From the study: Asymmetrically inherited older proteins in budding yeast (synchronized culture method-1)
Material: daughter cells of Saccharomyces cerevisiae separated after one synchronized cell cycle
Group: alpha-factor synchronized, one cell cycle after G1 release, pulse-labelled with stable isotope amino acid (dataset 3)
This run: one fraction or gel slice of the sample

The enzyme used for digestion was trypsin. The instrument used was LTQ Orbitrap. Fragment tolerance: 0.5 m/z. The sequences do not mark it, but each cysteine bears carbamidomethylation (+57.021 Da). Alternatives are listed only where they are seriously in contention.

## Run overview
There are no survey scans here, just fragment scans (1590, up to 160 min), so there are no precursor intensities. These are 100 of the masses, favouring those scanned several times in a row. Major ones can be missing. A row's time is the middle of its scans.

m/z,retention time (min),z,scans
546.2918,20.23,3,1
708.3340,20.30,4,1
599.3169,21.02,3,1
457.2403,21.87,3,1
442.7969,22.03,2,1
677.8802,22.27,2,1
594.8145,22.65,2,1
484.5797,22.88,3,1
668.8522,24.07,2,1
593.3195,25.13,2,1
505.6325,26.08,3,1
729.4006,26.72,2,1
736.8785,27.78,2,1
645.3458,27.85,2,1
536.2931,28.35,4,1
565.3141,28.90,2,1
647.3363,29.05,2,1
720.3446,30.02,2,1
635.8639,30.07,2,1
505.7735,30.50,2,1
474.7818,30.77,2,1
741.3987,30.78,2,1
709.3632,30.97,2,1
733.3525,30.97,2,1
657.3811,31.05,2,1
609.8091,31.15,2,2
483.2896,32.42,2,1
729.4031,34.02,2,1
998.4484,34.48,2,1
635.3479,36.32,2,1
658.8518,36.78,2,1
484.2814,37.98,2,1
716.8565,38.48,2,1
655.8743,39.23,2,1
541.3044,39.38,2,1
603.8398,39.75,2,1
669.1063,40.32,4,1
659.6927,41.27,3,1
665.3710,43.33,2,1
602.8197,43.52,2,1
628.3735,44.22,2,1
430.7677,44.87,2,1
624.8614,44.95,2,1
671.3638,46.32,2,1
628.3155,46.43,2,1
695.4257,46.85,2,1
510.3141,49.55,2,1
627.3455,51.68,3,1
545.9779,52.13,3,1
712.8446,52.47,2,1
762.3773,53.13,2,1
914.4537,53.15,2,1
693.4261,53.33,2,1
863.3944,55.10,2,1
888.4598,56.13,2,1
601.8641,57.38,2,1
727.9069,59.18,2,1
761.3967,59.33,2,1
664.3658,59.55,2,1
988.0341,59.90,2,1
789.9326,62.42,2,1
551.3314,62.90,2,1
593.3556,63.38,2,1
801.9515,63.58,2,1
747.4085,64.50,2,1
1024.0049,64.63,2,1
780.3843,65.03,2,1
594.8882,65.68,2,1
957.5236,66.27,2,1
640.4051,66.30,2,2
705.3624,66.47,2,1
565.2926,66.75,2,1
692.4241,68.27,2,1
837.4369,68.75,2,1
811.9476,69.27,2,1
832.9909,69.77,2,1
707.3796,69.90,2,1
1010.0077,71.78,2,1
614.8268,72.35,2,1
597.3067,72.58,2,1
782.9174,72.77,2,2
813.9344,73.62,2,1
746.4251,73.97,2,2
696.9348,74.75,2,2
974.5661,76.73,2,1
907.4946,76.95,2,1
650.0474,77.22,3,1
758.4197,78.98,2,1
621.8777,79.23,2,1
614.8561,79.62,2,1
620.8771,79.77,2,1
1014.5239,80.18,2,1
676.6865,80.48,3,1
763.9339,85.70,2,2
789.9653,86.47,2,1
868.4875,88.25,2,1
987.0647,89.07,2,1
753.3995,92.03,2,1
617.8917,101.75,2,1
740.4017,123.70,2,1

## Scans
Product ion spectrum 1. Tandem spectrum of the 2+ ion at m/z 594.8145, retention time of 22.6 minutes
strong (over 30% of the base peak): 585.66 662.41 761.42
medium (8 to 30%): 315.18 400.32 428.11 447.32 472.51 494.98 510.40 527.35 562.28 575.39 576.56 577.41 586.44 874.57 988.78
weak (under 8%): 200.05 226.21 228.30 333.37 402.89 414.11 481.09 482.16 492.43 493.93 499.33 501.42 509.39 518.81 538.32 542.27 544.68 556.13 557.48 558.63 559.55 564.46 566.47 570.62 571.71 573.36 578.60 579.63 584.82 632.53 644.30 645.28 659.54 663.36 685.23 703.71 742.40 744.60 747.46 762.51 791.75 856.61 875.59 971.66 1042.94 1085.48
Match: LSNIVSQNDAK
How sure: 0.99
Fragment annotation:
  761.42 y7
  662.41 y6
  585.66 prec-H2O++
  527.35 b5
  400.32 a4
  428.11 b4
  575.39 y5
  510.40 b5-NH3
  494.98 y9++
  447.32 y4
  315.18 b3
  874.57 y8
  988.78 y9
  557.48 y5-H2O
  509.39 b5-H2O
  333.37 y3
  742.40 b7
  644.30 y6-H2O
  762.51 y7 iso1
  875.59 y8 iso1
  663.36 y6 iso1

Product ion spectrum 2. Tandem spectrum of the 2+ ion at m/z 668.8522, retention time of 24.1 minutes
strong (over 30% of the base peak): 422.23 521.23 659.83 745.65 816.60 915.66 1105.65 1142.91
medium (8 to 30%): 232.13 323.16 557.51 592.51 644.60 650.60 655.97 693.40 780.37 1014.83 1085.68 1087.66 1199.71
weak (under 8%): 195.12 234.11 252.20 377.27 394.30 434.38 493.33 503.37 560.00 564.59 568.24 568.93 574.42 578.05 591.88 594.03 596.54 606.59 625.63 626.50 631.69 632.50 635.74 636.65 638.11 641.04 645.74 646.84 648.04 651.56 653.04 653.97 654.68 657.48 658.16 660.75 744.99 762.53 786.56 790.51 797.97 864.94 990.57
Match: HGGAVVATSPLDGR
How sure: 0.99
Fragment annotation:
  659.83 prec-H2O++
  915.66 y9
  816.60 y8
  521.23 b6
  422.23 b5
  1105.65 b12
  745.65 y7
  1142.91 y12
  1014.83 y10
  644.60 y6
  232.13 y2
  1199.71 y13
  557.51 y5
  592.51 b7
  323.16 b4
  1085.68 y11
  693.40 b8
  1087.66 b12-H2O
  780.37 b9
  234.11 b3-H2O
  493.33 a6
  645.74 y6 iso1
  503.37 b6-H2O
  195.12 b2
  762.53 b9-H2O
  394.30 a5
  252.20 b3
  990.57 b11
  626.50 y6-H2O
  574.42 b7-H2O

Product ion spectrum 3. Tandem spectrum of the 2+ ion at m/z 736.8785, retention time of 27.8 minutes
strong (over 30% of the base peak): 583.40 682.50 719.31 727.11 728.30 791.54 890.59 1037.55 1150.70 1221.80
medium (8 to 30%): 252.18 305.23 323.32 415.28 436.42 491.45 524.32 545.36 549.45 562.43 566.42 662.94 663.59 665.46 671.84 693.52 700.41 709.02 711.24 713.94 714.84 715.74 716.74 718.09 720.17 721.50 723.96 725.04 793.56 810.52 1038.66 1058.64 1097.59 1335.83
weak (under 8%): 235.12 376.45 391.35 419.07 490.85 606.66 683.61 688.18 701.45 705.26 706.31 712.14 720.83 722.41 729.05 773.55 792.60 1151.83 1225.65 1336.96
Match: HNALFVGAGTEGATK
How sure: 0.99
Fragment annotation:
  791.54 y9
  728.30 prec-H2O++
  1037.55 y11
  1221.80 y13
  890.59 y10
  682.50 b6
  1150.70 y12
  583.40 b5
  436.42 b4
  549.45 b11++
  1335.83 y14
  305.23 b3-H2O
  663.59 y7
  252.18 b2
  810.52 b8
  665.46 b6-NH3
  323.32 b3
  566.42 b5-NH3
  1097.59 b11
  1038.66 y11 iso1
  721.50 b7-H2O
  793.56 b8-NH3
  376.45 y4
  773.55 y9-H2O
  235.12 b2-NH3
  683.61 b6 iso1
  1225.65 b13
  1336.96 y14 iso1
  1151.83 y12 iso1

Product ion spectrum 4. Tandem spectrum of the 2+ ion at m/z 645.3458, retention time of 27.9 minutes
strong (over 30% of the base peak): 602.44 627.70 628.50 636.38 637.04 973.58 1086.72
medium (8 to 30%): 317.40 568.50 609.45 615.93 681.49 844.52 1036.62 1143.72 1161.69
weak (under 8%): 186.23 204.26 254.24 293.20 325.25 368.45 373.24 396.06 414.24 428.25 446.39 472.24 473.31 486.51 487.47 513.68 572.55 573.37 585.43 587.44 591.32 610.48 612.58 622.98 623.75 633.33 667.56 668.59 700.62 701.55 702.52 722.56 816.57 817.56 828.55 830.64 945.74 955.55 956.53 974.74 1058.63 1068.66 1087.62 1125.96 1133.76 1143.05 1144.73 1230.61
Match: RPANEIYEIGK
How sure: 0.99
Fragment annotation:
  636.38 prec-H2O++
  973.58 b8
  1086.72 b9
  1143.72 b10
  844.52 b7
  317.40 y3
  681.49 b6
  609.45 y5
  1036.62 y9
  568.50 b5
  955.55 b8-H2O
  974.74 b8 iso1
  204.26 y2
  1068.66 b9-H2O
  1087.62 b9 iso1
  254.24 b2
  1133.76 y10
  325.25 b3
  1144.73 b10 iso1
  722.56 y6
  446.39 y4
  1058.63 a9
  816.57 a7
  186.23 y2-H2O
  610.48 y5 iso1

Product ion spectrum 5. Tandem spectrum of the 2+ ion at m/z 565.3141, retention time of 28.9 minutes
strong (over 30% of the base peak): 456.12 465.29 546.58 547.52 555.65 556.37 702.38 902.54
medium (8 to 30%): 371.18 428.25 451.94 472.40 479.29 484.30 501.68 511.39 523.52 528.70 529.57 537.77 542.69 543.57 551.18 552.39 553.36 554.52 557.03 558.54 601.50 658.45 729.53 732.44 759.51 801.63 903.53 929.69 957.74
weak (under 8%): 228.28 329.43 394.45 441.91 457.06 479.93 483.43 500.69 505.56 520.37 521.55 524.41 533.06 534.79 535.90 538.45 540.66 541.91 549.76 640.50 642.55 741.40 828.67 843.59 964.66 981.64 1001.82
Match: SIQVTETPVR
How sure: 0.99
Fragment annotation:
  556.37 prec-H2O++
  465.29 y8++
  702.38 y6
  472.40 y4
  801.63 y7
  601.50 y5
  529.57 b5
  929.69 y8
  759.51 b7
  428.25 b4
  658.45 b6
  511.39 b5-H2O
  640.50 b6-H2O
  828.67 a8
  329.43 b3

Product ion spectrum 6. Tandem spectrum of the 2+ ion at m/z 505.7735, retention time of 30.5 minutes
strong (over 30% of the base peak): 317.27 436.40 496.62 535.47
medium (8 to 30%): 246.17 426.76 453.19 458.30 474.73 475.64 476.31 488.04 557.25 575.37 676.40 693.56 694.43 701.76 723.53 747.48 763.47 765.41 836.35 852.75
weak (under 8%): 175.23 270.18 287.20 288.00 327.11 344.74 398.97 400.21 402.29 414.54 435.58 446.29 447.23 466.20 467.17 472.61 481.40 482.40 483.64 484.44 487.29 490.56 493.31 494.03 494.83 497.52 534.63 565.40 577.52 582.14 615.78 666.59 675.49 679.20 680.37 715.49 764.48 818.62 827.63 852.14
Match: SGEAGILHAR
How sure: 0.80
Close rivals: none of these [0.20]
Fragment annotation:
  496.62 prec-H2O++
  317.27 a4
  246.17 y2 or a3
  765.41 b8
  747.48 b8-H2O
  836.35 b9
  402.29 b5
  175.23 y1
  327.11 b4-H2O

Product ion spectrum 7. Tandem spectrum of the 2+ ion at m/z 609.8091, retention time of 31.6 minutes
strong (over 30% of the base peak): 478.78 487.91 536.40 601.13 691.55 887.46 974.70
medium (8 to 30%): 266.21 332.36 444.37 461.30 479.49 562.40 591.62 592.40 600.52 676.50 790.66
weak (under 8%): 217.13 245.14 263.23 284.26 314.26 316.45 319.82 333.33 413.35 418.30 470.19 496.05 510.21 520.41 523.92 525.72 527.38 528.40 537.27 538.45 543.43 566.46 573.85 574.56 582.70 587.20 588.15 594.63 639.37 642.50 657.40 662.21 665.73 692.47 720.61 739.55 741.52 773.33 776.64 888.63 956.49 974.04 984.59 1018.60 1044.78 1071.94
Match: FPSPVETQSAR
How sure: 0.99
Fragment annotation:
  887.46 y8
  487.91 y9++
  974.70 y9
  601.13 prec-H2O++
  691.55 y6
  536.40 y10++
  444.37 y4-NH3 or y8++
  562.40 y5
  332.36 b3
  461.30 y4
  790.66 y7
  888.63 y8 iso1
  217.13 a2
  314.26 b3-H2O
  245.14 b2
  657.40 b6
  639.37 b6-H2O
  692.47 y6 iso1
  1044.78 b10

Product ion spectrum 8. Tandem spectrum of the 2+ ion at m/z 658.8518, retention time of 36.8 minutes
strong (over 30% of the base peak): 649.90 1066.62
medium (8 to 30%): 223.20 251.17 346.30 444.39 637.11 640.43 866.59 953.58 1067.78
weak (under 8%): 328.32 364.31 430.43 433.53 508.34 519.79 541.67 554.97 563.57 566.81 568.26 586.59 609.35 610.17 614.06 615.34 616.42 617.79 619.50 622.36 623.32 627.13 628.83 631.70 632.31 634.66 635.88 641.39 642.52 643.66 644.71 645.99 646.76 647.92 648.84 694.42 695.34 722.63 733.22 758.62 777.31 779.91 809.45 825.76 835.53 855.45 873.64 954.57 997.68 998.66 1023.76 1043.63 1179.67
Match: HIISGSYDGIVR
How sure: 0.99
Fragment annotation:
  1066.62 y10
  649.90 prec-H2O++
  953.58 y9
  251.17 b2
  444.39 y4
  346.30 b3-H2O
  1067.78 y10 iso1
  866.59 y8
  223.20 a2
  364.31 b3
  954.57 y9 iso1
  1179.67 y11
  809.45 y7
  1043.63 b10

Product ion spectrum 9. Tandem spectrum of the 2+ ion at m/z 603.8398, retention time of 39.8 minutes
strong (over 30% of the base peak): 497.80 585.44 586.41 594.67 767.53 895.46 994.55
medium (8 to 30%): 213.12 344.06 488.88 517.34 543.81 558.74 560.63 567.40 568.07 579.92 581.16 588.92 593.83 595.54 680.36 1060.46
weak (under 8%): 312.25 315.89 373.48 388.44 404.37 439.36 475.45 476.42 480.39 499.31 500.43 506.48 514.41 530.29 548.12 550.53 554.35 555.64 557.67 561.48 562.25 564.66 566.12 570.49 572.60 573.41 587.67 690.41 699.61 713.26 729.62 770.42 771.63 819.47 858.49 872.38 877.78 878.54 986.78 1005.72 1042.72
Match: VLVQSYEIQK
How sure: 0.99
Fragment annotation:
  594.67 prec-H2O++
  895.46 y7
  994.55 y8
  767.53 y6
  497.80 y8++
  488.88 y8-H2O++
  1060.46 b9
  213.12 b2
  680.36 y5
  517.34 y4
  554.35 y9++
  690.41 b6
  819.47 b7
  312.25 b3

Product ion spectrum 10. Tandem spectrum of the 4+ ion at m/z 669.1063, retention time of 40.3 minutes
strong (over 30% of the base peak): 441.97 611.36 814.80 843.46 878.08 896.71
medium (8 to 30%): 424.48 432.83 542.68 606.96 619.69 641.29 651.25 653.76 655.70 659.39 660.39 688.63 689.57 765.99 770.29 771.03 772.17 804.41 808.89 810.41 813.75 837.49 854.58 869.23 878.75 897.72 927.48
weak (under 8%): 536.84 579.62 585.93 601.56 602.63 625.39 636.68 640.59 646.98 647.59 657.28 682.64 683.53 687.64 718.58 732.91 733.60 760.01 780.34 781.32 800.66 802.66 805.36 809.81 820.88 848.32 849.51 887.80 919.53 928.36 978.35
Match: ILK(+6)DDQTVESYHIQDGHSVHLVK(+6)
How sure: 0.99
Fragment annotation:
  896.71 b15++
  441.97 y8++
  878.08 y15++
  688.63 y12++ or y6
  813.75 y14++
  927.48 y16++
  919.53 b8
  601.56 y5

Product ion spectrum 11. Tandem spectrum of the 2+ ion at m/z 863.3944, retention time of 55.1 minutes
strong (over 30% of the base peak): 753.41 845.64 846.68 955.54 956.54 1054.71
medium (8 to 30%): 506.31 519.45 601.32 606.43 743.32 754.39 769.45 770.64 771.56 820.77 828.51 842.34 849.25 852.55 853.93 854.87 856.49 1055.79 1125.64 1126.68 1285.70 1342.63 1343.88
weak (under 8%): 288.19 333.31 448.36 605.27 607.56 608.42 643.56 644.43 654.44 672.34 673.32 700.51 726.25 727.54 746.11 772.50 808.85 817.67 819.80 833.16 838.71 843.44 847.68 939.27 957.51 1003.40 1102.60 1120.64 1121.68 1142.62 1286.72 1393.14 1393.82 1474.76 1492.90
Match: YGYGCAVVSYSADVSK
How sure: 0.99
Fragment annotation:
  955.54 y9
  1054.71 y10
  753.41 b7-H2O or y14++
  956.54 y9 iso1
  1125.64 y11
  769.45 y7
  606.43 y6
  771.56 b7
  856.49 y8
  1342.63 y13
  743.32 a7
  1055.79 y10 iso1
  1126.68 y11 iso1
  852.55 b8-H2O
  601.32 b5
  1285.70 y12
  519.45 y5
  770.64 y7 iso1
  654.44 b6-H2O
  448.36 y4
  672.34 b6
  607.56 y6 iso1
  333.31 y3
  1474.76 b14-H2O
  1102.60 b10-H2O
  957.51 b9
  643.56 y12++
  1120.64 b10
  1286.72 y12 iso1
  1121.68 b10 iso1
  772.50 b7 iso1

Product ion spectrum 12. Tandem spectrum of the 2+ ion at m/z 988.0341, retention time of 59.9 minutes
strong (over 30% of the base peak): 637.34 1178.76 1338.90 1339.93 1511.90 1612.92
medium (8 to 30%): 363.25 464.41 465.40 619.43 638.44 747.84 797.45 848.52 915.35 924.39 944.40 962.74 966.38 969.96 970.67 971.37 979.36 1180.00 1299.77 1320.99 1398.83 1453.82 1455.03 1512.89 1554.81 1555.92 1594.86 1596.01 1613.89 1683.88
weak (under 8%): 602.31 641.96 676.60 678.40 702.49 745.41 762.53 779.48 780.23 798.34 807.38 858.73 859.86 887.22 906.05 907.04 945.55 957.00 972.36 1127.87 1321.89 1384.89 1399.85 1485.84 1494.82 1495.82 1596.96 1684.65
Match: K(+6)YETDCPLNTAVITPLK(+6)
How sure: 0.85
Close rivals: none of these [0.15]
Fragment annotation:
  1511.90 b13
  1612.92 b14
  1613.89 b14 iso1
  464.41 y4
  363.25 y3
  962.74 y9
  1398.83 b12
  848.52 y8
  1512.89 b13 iso1
  1594.86 b14-H2O
  979.36 prec-H2O++
  465.40 y4 iso1
  1299.77 b11
  676.60 y6
  1495.82 b13-NH3 iso1
  1399.85 b12 iso1
  1494.82 b13-NH3

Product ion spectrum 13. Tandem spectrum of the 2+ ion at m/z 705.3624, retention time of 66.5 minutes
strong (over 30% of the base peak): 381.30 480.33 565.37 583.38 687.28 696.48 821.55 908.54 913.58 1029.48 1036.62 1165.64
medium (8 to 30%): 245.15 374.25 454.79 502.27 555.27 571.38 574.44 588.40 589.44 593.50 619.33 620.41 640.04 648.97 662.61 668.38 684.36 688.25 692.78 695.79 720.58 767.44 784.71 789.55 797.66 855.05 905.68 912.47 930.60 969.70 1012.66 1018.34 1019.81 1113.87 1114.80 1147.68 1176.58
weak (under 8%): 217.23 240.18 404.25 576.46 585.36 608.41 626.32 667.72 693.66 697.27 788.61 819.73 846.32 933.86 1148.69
Match: IMEQSPMIVFSK
How sure: 0.99
Fragment annotation:
  821.55 y7
  1165.64 y10
  908.54 y8
  480.33 y4
  1036.62 y9
  381.30 y3
  696.48 prec-H2O++
  1029.48 b9
  583.38 y10++
  648.97 y11++
  930.60 b8
  589.44 b5
  668.38 b6-H2O
  502.27 b4
  640.04 y11-H2O++
  1147.68 y10-H2O
  1176.58 b10
  571.38 b5-H2O
  912.47 b8-H2O
  245.15 b2
  593.50 y5
  374.25 b3
  454.79 y8++
  576.46 y5-NH3

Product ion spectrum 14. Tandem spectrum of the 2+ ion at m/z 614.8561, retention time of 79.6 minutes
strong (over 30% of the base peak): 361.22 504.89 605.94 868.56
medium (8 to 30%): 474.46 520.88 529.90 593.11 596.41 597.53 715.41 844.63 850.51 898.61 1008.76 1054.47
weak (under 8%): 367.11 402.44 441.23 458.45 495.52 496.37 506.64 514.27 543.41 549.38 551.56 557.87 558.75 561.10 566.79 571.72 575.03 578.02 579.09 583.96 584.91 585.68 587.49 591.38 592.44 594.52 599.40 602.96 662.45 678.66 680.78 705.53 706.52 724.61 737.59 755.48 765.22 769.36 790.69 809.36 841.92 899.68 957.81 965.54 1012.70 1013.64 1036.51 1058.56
Match: VATLEQILWR
How sure: 0.99
Fragment annotation:
  605.94 prec-H2O++
  361.22 y2
  868.56 b8
  474.46 y3
  844.63 y6
  850.51 b8-H2O
  1054.47 b9
  715.41 y5
  529.90 y8++
  520.88 y8-H2O++
  755.48 b7
  587.49 y4
  1058.56 y8
  737.59 b7-H2O
  496.37 b5-H2O
  514.27 b5

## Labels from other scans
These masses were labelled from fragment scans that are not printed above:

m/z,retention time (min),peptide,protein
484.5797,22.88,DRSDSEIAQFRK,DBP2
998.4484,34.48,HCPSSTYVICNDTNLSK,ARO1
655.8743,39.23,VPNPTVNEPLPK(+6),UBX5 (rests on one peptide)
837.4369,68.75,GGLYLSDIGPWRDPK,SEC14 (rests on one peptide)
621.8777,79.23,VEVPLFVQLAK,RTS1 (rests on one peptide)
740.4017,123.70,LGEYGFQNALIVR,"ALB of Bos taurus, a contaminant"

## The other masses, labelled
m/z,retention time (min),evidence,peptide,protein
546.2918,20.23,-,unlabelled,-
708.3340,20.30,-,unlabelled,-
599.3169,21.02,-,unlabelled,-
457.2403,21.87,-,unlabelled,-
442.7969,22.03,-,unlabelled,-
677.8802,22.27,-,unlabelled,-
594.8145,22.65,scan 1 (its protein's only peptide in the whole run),LSNIVSQNDAK,TYS1 (rests on one peptide)
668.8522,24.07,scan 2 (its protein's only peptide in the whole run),HGGAVVATSPLDGR,ERV46 (rests on one peptide)
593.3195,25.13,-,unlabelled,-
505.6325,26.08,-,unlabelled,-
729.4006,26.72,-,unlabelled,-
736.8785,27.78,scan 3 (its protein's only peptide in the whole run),HNALFVGAGTEGATK,STH1 (rests on one peptide)
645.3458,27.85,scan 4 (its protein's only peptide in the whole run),RPANEIYEIGK,SPT6 (rests on one peptide)
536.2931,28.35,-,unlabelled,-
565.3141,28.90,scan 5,SIQVTETPVR,SEC27
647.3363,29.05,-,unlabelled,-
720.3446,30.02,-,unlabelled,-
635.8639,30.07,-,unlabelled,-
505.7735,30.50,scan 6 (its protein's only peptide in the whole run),SGEAGILHAR (uncertain),"PRK1, if the peptide is right (rests on one peptide)"
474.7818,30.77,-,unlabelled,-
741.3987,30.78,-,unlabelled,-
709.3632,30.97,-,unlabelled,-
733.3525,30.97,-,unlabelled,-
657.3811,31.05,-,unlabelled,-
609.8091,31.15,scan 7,FPSPVETQSAR,BBC1
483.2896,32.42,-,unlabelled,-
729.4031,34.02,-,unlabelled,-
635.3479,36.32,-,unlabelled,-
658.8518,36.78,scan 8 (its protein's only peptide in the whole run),HIISGSYDGIVR,YTM1 (rests on one peptide)
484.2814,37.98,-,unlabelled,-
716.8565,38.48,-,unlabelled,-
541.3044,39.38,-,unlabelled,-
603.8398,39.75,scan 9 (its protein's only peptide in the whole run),VLVQSYEIQK,YGL082W (rests on one peptide)
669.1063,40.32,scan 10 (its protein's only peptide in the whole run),ILK(+6)DDQTVESYHIQDGHSVHLVK(+6),DSK2 (rests on one peptide)
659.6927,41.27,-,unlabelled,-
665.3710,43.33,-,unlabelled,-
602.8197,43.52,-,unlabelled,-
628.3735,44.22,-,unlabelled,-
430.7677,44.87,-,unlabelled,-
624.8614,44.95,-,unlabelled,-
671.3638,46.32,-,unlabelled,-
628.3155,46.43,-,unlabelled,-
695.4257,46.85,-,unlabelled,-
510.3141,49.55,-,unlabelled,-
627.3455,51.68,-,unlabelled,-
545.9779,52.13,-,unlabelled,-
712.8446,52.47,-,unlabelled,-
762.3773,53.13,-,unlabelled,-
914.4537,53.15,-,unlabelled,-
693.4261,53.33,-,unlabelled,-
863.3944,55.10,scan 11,YGYGCAVVSYSADVSK,PRO3
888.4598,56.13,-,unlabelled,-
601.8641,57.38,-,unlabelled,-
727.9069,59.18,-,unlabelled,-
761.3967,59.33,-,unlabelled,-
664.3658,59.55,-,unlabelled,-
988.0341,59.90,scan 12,K(+6)YETDCPLNTAVITPLK(+6),TIF34
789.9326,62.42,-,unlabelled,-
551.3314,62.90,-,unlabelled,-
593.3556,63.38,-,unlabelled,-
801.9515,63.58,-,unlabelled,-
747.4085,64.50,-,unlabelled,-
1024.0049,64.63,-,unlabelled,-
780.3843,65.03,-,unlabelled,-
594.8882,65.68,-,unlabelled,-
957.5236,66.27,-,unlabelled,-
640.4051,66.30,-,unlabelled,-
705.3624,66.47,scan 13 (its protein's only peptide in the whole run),IMEQSPMIVFSK,GRX7 (rests on one peptide)
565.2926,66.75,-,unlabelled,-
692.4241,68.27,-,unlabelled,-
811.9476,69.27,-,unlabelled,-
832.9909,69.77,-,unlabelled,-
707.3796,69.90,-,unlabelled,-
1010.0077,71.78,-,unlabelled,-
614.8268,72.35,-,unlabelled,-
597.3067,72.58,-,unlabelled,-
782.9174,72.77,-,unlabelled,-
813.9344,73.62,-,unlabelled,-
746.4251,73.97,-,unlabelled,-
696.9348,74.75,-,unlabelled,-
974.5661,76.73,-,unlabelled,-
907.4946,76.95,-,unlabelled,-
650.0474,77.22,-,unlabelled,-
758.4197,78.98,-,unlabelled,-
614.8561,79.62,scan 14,VATLEQILWR,VPH1
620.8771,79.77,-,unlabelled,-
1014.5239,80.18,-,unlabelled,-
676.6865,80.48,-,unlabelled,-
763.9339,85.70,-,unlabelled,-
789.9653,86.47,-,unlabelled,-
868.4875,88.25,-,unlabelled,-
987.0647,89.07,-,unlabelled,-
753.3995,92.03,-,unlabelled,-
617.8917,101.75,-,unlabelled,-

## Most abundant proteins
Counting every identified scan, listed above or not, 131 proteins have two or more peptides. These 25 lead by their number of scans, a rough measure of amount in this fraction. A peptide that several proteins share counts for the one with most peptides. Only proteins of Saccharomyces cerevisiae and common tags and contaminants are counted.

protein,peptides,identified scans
"Enolase 2 (ENO2, P00925) (or a close relative)",2,47
"Phosphoglycerate kinase (PGK1, P00560)",6,34
"Phosphoglycerate mutase 1 (GPM1, P00950)",4,22
"Large ribosomal subunit protein uL30A (RPL7A, P05737) (or a close relative)",3,22
"Heat shock protein SSA2 (SSA2, P10592)",6,21
"Elongation factor 1-alpha (TEF1, P02994)",3,17
"Ribosome-associated molecular chaperone SSB2 (SSB2, P40150)",5,15
"Fructose-bisphosphate aldolase (FBA1, P14540)",3,13
"Elongation factor 2 (EFT1, P32324)",4,12
"Magnesium-activated aldehyde dehydrogenase, cytosolic (ALD6, P54115)",6,7
"Fatty acid synthase subunit alpha (FAS2, P19097)",5,7
"Pyruvate kinase 1 (CDC19, P00549)",5,7
"Pyruvate decarboxylase isozyme 1 (PDC1, P06169)",4,7
"Large ribosomal subunit protein uL16 (RPL10, P41805)",3,7
"Small ribosomal subunit protein eS24A (RPS24A, P0CX31)",2,7
"Cystathionine beta-synthase (CYS4, P32582)",6,6
"Lysine--tRNA ligase, cytoplasmic (KRS1, P15180)",5,6
"Endoplasmic reticulum chaperone BiP (KAR2, P16474)",5,5
"Hexokinase-2 (HXK2, P04807)",4,5
"NADP-specific glutamate dehydrogenase 1 (GDH1, P07262)",4,5
"Fatty acid synthase subunit beta (FAS1, P07149)",4,5
"Peroxiredoxin AHP1 (AHP1, P38013)",3,5
"Small ribosomal subunit protein uS3 (RPS3, P05750)",3,5
"Adenosylhomocysteinase (SAH1, P39954)",3,5
"S-adenosylmethionine synthase 2 (SAM2, P19358)",4,4